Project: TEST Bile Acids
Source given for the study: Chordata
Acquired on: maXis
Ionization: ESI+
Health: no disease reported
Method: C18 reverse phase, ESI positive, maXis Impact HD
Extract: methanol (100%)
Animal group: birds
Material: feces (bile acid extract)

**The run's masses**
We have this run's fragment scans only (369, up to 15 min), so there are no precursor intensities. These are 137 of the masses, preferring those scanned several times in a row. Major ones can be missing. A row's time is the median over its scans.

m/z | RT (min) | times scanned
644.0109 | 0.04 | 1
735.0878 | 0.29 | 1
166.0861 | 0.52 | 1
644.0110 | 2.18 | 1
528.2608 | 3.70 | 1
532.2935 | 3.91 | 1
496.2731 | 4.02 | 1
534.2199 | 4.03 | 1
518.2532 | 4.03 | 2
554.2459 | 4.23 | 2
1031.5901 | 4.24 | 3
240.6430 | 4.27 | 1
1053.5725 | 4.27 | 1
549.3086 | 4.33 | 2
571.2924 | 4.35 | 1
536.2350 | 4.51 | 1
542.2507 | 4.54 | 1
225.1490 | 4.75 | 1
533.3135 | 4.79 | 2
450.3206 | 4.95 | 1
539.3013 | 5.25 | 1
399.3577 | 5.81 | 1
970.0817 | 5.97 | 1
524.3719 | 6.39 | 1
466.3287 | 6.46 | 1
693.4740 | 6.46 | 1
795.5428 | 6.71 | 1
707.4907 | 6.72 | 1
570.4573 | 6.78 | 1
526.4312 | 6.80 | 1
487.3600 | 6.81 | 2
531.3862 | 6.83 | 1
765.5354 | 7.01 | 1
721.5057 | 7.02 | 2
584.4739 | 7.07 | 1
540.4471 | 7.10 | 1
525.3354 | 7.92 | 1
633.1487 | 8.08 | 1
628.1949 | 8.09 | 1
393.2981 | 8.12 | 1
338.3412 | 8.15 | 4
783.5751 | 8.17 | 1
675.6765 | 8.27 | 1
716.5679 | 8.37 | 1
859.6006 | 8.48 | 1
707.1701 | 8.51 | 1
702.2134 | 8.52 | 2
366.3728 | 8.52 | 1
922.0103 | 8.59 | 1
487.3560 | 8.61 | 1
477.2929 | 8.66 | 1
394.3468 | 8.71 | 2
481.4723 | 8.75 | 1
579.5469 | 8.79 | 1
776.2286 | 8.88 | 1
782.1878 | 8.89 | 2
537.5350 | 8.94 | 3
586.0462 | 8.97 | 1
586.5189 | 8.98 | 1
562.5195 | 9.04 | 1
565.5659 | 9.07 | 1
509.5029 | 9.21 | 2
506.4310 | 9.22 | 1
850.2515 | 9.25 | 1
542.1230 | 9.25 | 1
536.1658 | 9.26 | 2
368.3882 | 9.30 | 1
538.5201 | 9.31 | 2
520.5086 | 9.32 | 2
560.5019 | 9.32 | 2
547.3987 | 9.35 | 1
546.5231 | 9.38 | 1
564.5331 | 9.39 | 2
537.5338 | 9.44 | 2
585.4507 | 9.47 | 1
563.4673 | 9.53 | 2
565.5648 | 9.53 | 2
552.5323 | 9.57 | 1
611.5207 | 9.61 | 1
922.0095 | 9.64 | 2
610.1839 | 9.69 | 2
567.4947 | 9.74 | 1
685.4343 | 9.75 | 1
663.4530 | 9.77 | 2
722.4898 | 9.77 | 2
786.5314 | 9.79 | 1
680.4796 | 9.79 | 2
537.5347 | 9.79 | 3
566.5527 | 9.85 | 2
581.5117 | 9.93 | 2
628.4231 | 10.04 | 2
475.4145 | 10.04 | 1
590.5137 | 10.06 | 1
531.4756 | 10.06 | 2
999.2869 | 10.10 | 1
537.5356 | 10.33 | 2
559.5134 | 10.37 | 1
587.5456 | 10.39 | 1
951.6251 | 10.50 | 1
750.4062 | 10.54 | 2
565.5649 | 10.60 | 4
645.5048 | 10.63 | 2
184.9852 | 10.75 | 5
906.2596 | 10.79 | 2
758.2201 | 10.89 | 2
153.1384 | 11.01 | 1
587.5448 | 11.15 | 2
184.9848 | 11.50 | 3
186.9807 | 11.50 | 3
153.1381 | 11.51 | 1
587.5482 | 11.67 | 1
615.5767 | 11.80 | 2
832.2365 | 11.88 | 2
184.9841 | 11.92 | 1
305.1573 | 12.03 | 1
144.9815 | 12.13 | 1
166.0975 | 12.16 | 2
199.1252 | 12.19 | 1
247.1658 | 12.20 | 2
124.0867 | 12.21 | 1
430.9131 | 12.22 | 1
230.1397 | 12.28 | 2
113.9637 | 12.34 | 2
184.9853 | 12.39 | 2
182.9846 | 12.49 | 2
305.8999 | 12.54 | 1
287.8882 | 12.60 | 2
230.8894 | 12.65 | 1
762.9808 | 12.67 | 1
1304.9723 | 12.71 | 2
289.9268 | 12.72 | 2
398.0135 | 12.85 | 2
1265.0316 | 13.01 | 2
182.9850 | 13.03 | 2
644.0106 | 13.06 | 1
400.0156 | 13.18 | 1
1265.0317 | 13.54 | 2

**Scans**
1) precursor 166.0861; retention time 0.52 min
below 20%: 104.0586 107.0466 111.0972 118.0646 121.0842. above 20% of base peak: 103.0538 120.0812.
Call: Tentatively Phenylalanine, NC(Cc1ccccc1)C(=O)O (C9H11NO2, [M+H]+). (p = 0.65).
Peak formulas, by exact mass: m/z 103.0538 C8H7+; m/z 120.0812 C8H10N+
Structure candidates for C9H11NO2 [M+H]+, most likely first: Phenylalanine, NC(Cc1ccccc1)C(=O)O 65%; none of these 35%

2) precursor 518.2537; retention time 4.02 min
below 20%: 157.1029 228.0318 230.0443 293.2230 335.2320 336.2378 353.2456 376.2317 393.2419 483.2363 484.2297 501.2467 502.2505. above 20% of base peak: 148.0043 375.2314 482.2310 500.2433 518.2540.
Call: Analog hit: Taurodeoxycholic acid | CC(CCC(=O)NCCS(=O)(=O)O)C1CCC2C3CCC4CC(O)CCC4(C)C3CC(O)C12C | [M+Na]+ | delta -4.0313 | -H4. That gives C26H41NO6S ([M+Na]+). The link is tentative.
Peak formulas, by exact mass: m/z 148.0043 C2H7NNaO3S+; m/z 375.2314 C21H36NaO2S+; m/z 393.2419 C21H38NaO3S+; m/z 500.2433 C26H39NNaO5S+; m/z 518.2540 C26H41NNaO6S+ (precursor)

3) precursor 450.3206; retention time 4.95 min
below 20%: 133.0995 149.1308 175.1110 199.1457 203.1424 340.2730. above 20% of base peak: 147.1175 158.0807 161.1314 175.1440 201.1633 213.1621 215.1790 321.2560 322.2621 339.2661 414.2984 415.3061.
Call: Likely Glycohyodeoxycholic acid, CC(CCC(=O)NCC(=O)O)C1CCC2C3CC(O)C4CC(O)CCC4(C)C3CCC12C or a close isomer (C26H43NO5, [M+H]+). (p = 0.89).
Peak formulas, by exact mass: m/z 147.1175 C11H15+; m/z 158.0807 C7H12NO3+; m/z 161.1314 C12H17+; m/z 175.1110 C12H15O+; m/z 201.1633 C15H21+; m/z 203.1424 C14H19O+; m/z 215.1790 C16H23+; m/z 414.2984 C26H40NO3+; m/z 415.3061 C26H41NO3+•

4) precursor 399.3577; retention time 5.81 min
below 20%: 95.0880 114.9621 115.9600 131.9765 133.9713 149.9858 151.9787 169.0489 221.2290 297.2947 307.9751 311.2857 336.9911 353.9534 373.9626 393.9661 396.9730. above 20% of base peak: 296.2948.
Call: Tentatively pendecamaine, CCCCCCCCCCCCCCCC(=O)NCCC[N+](C)(C)CC(=O)[O-] or a related isomer (C23H46N2O3, [M+H]+). (p = 0.70).
Peak formulas, by exact mass: m/z 296.2948 C19H38NO+

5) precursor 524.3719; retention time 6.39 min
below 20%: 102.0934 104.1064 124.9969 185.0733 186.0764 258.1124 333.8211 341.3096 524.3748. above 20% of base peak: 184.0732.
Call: Level 3: LPC 18:0 | C26H54NO7P | [M+H]+.
Peak formulas, by exact mass: m/z 104.1064 C5H14NO+; m/z 184.0732 C5H15NO4P+; m/z 524.3748 C26H55NO7P+ (precursor)

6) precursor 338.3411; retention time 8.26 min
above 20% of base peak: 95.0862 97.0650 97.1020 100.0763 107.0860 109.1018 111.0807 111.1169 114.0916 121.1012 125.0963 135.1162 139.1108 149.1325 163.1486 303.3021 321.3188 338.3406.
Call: Ion C22H44NO+, likely [M+H]+ of C22H43NO; structure open. (p = 0.94).
Peak formulas, by exact mass: m/z 95.0862 C7H11+; m/z 97.0650 C6H9O+; m/z 97.1020 C7H13+; m/z 100.0763 C5H10NO+; m/z 107.0860 C8H11+; m/z 109.1018 C8H13+; m/z 111.0807 C7H11O+; m/z 111.1169 C8H15+; m/z 114.0916 C6H12NO+; m/z 121.1012 C9H13+; m/z 125.0963 C8H13O+; m/z 135.1162 C10H15+; m/z 139.1108 C9H15O+; m/z 149.1325 C11H17+; m/z 163.1486 C12H19+; m/z 338.3406 C22H44NO+ (precursor)

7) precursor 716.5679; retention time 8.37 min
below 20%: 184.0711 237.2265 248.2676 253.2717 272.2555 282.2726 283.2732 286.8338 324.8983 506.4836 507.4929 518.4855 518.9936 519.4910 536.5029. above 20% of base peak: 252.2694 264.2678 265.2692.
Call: Tentatively the lipid HexCer 34:1;O3 (C40H77NO9, [M+H]+). (p = 0.70).
Peak formulas, by exact mass: m/z 252.2694 C17H34N+; m/z 264.2678 C18H34N+; m/z 507.4929 C37H63+; m/z 518.4855 C38H62+•; m/z 519.4910 C38H63+; m/z 536.5029 C34H66NO3+

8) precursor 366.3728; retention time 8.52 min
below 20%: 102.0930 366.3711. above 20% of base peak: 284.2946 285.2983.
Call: Likely N-cyclohexyloctadecanamide, CCCCCCCCCCCCCCCCCC(=O)NC1CCCCC1 or a close isomer (C24H47NO, [M+H]+). (p = 0.78).
Peak formulas, by exact mass: m/z 284.2946 C18H38NO+; m/z 366.3711 C24H48NO+ (precursor)

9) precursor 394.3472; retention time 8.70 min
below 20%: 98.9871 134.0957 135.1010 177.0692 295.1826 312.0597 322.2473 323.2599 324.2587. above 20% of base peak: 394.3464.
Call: Tentatively DODPA, CC(C)(C)CC(C)(C)c1ccc(Nc2ccc(C(C)(C)CC(C)(C)C)cc2)cc1 (C28H43N, [M+H]+). (p = 0.70).
Peak formulas, by exact mass: m/z 134.0957 C9H12N+; m/z 323.2599 C23H33N+•; m/z 394.3464 C28H44N+ (precursor)
Structure candidates for C28H43N [M+H]+, most likely first: DODPA, CC(C)(C)CC(C)(C)c1ccc(Nc2ccc(C(C)(C)CC(C)(C)C)cc2)cc1 70%; CCCCCC(C)(C)c1ccc(Nc2ccc(C(C)(C)CCCCC)cc2)cc1 12%; CCC(C)(C)C(C)(C)c1ccc(Nc2ccc(C(C)(C)C(C)(C)CC)cc2)cc1 4%; none of these 14%

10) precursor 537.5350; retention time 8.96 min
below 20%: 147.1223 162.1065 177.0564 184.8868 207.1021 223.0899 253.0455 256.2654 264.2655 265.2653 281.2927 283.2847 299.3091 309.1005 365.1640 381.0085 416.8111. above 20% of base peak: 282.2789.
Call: Ion C34H69N2O2+, likely [M+H]+ of C34H68N2O2; structure open. This scan alone may not settle the call. (p = 0.92).
Peak formulas, by exact mass: m/z 282.2789 C18H36NO+
Structure candidates for C34H68N2O2 [M+H]+, most likely first: N-[2-(hexadecanoylamino)ethyl]hexadecanamide, CCCCCCCCCCCCCCCC(=O)NCCNC(=O)CCCCCCCCCCCCCCC 41%; 2-hexyl-N-[2-(2-hexyldecanoylamino)ethyl]decanamide, CCCCCCCCC(CCCCCC)C(=O)NCCNC(=O)C(CCCCCC)CCCCCCCC 4%; none of these 55%

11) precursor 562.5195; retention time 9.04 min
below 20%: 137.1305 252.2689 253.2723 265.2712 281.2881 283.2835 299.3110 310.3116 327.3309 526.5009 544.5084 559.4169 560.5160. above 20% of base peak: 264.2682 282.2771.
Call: The fragments point to ceramide: Cer 18:1;O2/18:2, C36H67NO3, [M+H]+.
Peak formulas, by exact mass: m/z 252.2689 C17H34N+; m/z 264.2682 C18H34N+; m/z 544.5084 C36H66NO2+

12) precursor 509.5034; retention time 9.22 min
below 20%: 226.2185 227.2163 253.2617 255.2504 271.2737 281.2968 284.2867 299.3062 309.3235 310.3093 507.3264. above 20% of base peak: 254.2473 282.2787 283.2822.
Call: Tentatively N-[2-(tetradecanoylamino)ethyl]hexadecanamide, CCCCCCCCCCCCCCCC(=O)NCCNC(=O)CCCCCCCCCCCCC or a related isomer (C32H64N2O2, [M+H]+). (p = 0.50).
Peak formulas, by exact mass: m/z 254.2473 C16H32NO+; m/z 271.2737 C16H35N2O+; m/z 282.2787 C18H36NO+; m/z 299.3062 C18H39N2O+; m/z 310.3093 C20H40NO+

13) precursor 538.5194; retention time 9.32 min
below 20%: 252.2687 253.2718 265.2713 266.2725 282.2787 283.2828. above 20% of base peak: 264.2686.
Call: Cer 18:1;O2/16:0, C34H67NO3, [M+H]+; ceramide by its class-specific fragments.
Peak formulas, by exact mass: m/z 252.2687 C17H34N+; m/z 264.2686 C18H34N+; m/z 282.2787 C18H36NO+

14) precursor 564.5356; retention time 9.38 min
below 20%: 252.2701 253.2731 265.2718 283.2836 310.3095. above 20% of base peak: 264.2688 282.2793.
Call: ceramide; Cer 18:1;O2/18:1; C36H69NO3; [M+H]+.
Peak formulas, by exact mass: m/z 264.2688 C18H34N+; m/z 282.2793 C18H36NO+; m/z 310.3095 C20H40NO+

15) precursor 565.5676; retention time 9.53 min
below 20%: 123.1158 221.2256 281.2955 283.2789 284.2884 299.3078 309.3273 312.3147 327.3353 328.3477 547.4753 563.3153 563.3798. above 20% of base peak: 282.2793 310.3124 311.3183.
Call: Likely N-[2-(hexadecanoylamino)ethyl]octadecanamide, CCCCCCCCCCCCCCCCCC(=O)NCCNC(=O)CCCCCCCCCCCCCCC or a close isomer (C36H72N2O2, [M+H]+).

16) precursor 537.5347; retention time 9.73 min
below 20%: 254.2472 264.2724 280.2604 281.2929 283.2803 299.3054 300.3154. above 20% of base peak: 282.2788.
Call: Tentatively N-[2-(hexadecanoylamino)ethyl]hexadecanamide, CCCCCCCCCCCCCCCC(=O)NCCNC(=O)CCCCCCCCCCCCCCC or a related isomer (C34H68N2O2, [M+H]+). This scan alone may not settle the call. (p = 0.60).
Peak formulas, by exact mass: m/z 282.2788 C18H36NO+; m/z 299.3054 C18H39N2O+

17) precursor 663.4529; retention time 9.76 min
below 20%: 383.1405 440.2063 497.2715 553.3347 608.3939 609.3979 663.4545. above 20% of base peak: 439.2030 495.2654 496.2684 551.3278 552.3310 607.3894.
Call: [M+H]+ of Tris(2,4-di-tert-butylphenyl)phosphate (C42H63O4P); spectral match. c1(C(C)(C)C)ccc(OP(=O)(Oc2ccc(C(C)(C)C)cc2C(C)(C)C)Oc2ccc(C(C)(C)C)cc2C(C)(C)C)c(C(C)(C)C)c1.
Peak formulas, by exact mass: m/z 383.1405 C22H24O4P+; m/z 439.2030 C26H32O4P+; m/z 495.2654 C30H40O4P+; m/z 551.3278 C34H48O4P+; m/z 607.3894 C38H56O4P+; m/z 663.4545 C42H64O4P+ (precursor)

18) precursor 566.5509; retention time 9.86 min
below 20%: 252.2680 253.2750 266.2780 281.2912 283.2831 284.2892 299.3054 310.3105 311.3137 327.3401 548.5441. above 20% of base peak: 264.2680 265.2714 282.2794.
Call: [M+H]+ of Cer 18:1;O2/18:0, C36H71NO3 (rule-based lipid annotation).
Peak formulas, by exact mass: m/z 252.2680 C17H34N+; m/z 264.2680 C18H34N+; m/z 282.2794 C18H36NO+; m/z 310.3105 C20H40NO+

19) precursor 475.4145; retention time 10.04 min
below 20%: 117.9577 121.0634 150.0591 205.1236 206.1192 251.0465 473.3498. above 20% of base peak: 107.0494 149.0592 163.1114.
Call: Tentatively octadecyl 3-(3-tert-butyl-4-hydroxyphenyl)propanoate, CCCCCCCCCCCCCCCCCCOC(=O)CCc1ccc(O)c(C(C)(C)C)c1 or a related isomer (C31H54O3, [M+H]+). (p = 0.69). Likely class: Fatty Acyls.
Peak formulas, by exact mass: m/z 107.0494 C7H7O+; m/z 149.0592 C9H9O2+; m/z 163.1114 C11H15O+

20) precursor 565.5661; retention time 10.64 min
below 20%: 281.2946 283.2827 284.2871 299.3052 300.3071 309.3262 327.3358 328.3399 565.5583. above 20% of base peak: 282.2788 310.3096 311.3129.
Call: Likely N-[2-(hexadecanoylamino)ethyl]octadecanamide, CCCCCCCCCCCCCCCCCC(=O)NCCNC(=O)CCCCCCCCCCCCCCC or a close isomer (C36H72N2O2, [M+H]+). (p = 0.73).
Peak formulas, by exact mass: m/z 281.2946 C18H37N2+; m/z 282.2788 C18H36NO+; m/z 299.3052 C18H39N2O+; m/z 309.3262 C20H41N2+; m/z 310.3096 C20H40NO+; m/z 327.3358 C20H43N2O+

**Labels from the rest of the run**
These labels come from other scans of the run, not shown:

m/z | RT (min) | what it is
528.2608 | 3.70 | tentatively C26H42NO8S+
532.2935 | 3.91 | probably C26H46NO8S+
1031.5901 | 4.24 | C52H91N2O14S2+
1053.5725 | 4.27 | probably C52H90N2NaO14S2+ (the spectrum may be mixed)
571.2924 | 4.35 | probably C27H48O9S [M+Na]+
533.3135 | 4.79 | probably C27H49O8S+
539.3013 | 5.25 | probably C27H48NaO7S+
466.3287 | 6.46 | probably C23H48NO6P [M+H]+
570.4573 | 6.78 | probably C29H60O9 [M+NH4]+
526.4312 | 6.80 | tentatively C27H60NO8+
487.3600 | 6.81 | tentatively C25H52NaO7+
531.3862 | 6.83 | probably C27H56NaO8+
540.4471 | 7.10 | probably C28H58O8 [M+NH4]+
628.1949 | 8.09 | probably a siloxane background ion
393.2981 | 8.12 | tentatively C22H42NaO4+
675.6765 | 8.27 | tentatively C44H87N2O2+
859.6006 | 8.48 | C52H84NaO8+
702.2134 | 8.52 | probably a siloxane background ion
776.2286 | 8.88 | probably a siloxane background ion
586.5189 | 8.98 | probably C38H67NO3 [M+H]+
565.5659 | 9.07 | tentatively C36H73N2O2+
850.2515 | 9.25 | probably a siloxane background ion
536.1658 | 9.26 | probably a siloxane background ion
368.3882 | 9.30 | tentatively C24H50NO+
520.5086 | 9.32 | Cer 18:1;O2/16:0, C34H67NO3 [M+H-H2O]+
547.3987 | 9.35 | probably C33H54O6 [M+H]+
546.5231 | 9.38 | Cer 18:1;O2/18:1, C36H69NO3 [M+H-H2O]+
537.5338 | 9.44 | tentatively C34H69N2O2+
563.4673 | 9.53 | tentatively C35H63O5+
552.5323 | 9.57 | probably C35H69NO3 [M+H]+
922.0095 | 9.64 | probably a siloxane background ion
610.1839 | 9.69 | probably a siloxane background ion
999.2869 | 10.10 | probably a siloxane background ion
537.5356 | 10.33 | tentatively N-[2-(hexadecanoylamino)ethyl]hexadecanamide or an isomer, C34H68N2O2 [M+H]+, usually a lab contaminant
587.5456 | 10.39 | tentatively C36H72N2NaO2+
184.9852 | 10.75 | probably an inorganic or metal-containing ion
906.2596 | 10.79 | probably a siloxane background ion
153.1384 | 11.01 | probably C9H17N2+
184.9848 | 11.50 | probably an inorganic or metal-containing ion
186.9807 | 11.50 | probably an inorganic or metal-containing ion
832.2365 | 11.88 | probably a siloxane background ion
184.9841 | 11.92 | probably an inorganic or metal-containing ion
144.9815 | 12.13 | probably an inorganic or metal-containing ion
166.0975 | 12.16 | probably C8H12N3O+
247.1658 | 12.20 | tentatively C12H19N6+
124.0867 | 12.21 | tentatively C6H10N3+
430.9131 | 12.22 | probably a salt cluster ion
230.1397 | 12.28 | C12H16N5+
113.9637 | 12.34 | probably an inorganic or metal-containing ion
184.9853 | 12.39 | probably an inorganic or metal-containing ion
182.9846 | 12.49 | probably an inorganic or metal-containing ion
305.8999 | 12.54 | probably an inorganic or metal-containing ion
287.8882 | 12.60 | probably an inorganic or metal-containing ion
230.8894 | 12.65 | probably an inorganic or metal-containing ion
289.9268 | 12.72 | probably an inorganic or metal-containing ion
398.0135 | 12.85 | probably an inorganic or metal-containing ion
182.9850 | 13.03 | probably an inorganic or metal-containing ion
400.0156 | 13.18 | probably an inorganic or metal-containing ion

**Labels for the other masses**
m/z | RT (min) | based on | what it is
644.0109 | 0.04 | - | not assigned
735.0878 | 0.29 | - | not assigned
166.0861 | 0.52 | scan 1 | tentatively Phenylalanine, C9H11NO2 [M+H]+
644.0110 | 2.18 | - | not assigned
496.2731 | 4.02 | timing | probably [M+H]+ of the molecule that gives 518.2532 (C26H41NO6S)
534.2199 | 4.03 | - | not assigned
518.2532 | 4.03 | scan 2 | probably C26H41NO6S [M+Na]+
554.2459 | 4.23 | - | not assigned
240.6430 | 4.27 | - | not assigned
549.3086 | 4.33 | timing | probably [M+H]+ of the molecule that gives 571.2924 (C27H48O9S)
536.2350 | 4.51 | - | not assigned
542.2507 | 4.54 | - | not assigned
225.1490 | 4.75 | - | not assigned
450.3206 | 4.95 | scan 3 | likely Glycohyodeoxycholic acid or an isomer, C26H43NO5 [M+H]+
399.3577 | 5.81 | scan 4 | tentatively pendecamaine or an isomer, C23H46N2O3 [M+H]+, usually a lab contaminant
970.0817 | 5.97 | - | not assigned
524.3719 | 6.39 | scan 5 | LPC 18:0, C26H54NO7P [M+H]+
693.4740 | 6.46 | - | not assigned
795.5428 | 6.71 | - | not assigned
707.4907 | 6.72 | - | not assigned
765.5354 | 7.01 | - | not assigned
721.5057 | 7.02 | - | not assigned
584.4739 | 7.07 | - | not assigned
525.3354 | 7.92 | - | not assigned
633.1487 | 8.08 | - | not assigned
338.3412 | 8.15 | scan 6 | probably C22H43NO [M+H]+
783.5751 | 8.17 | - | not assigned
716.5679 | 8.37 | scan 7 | tentatively HexCer 34:1;O3, C40H77NO9 [M+H]+
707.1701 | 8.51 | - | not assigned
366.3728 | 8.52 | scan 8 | likely N-cyclohexyloctadecanamide or an isomer, C24H47NO [M+H]+, usually a lab contaminant
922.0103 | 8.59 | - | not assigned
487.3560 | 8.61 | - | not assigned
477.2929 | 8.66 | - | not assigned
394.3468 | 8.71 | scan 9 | tentatively DODPA, C28H43N [M+H]+, usually a lab contaminant
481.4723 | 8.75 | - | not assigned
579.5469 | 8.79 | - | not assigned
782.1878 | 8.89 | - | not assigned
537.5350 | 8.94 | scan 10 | probably C34H68N2O2 [M+H]+
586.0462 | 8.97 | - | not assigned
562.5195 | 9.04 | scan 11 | Cer 18:1;O2/18:2, C36H67NO3 [M+H]+
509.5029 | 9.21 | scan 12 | tentatively N-[2-(tetradecanoylamino)ethyl]hexadecanamide or an isomer, C32H64N2O2 [M+H]+, usually a lab contaminant
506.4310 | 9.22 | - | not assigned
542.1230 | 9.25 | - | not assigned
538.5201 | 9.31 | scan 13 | Cer 18:1;O2/16:0, C34H67NO3 [M+H]+
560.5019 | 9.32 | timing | probably [M+Na]+ of the molecule that gives 538.5201 (Cer 18:1;O2/16:0)
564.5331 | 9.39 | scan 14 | Cer 18:1;O2/18:1, C36H69NO3 [M+H]+
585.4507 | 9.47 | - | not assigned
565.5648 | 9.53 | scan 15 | likely N-[2-(hexadecanoylamino)ethyl]octadecanamide or an isomer, C36H72N2O2 [M+H]+, usually a lab contaminant
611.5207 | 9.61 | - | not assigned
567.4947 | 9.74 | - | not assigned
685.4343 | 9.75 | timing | probably [M+Na]+ of the molecule that gives 663.4530 (putatively Tris(2,4-di-tert-butylphenyl)phosphate), usually a lab contaminant
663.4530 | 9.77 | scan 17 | putatively Tris(2,4-di-tert-butylphenyl)phosphate, C42H63O4P [M+H]+, usually a lab contaminant
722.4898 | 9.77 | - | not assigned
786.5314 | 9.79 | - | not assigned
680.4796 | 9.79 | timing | probably [M+NH4]+ of the molecule that gives 663.4530 (putatively Tris(2,4-di-tert-butylphenyl)phosphate), usually a lab contaminant
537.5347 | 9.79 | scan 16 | tentatively N-[2-(hexadecanoylamino)ethyl]hexadecanamide or an isomer, C34H68N2O2 [M+H]+, usually a lab contaminant
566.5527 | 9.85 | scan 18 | Cer 18:1;O2/18:0, C36H71NO3 [M+H]+
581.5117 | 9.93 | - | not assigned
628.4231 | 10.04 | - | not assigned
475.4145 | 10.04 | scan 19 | tentatively octadecyl 3-(3-tert-butyl-4-hydroxyphenyl)propanoate or an isomer, C31H54O3 [M+H]+, usually a lab contaminant
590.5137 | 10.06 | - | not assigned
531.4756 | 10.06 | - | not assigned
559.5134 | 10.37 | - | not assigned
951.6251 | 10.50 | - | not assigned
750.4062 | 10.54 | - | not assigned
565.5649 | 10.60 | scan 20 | likely N-[2-(hexadecanoylamino)ethyl]octadecanamide or an isomer, C36H72N2O2 [M+H]+, usually a lab contaminant
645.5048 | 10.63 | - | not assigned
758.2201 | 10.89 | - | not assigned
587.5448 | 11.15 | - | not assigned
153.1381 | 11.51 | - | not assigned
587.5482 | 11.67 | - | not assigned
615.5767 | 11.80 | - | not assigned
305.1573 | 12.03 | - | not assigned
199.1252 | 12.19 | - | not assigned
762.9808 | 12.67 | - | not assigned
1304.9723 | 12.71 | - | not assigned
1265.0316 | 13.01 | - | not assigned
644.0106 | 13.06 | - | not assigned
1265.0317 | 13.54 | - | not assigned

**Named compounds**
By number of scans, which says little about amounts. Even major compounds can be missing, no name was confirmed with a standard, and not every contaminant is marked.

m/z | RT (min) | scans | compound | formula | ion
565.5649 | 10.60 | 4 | likely N-[2-(hexadecanoylamino)ethyl]octadecanamide or an isomer, usually a lab contaminant | C36H72N2O2 | [M+H]+
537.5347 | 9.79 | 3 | tentatively N-[2-(hexadecanoylamino)ethyl]hexadecanamide or an isomer, usually a lab contaminant | C34H68N2O2 | [M+H]+
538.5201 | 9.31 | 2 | Cer 18:1;O2/16:0 | C34H67NO3 | [M+H]+
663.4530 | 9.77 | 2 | putatively Tris(2,4-di-tert-butylphenyl)phosphate, usually a lab contaminant | C42H63O4P | [M+H]+
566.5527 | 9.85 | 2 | Cer 18:1;O2/18:0 | C36H71NO3 | [M+H]+
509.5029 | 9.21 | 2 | tentatively N-[2-(tetradecanoylamino)ethyl]hexadecanamide or an isomer, usually a lab contaminant | C32H64N2O2 | [M+H]+
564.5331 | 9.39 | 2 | Cer 18:1;O2/18:1 | C36H69NO3 | [M+H]+
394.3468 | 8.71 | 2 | tentatively DODPA, usually a lab contaminant | C28H43N | [M+H]+
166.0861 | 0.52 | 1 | tentatively Phenylalanine | C9H11NO2 | [M+H]+
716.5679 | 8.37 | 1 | tentatively HexCer 34:1;O3 | C40H77NO9 | [M+H]+
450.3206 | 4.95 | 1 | likely Glycohyodeoxycholic acid or an isomer | C26H43NO5 | [M+H]+
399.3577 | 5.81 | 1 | tentatively pendecamaine or an isomer, usually a lab contaminant | C23H46N2O3 | [M+H]+
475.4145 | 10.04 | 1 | tentatively octadecyl 3-(3-tert-butyl-4-hydroxyphenyl)propanoate or an isomer, usually a lab contaminant | C31H54O3 | [M+H]+
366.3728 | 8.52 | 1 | likely N-cyclohexyloctadecanamide or an isomer, usually a lab contaminant | C24H47NO | [M+H]+
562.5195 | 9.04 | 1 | Cer 18:1;O2/18:2 | C36H67NO3 | [M+H]+
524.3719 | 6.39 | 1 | LPC 18:0 | C26H54NO7P | [M+H]+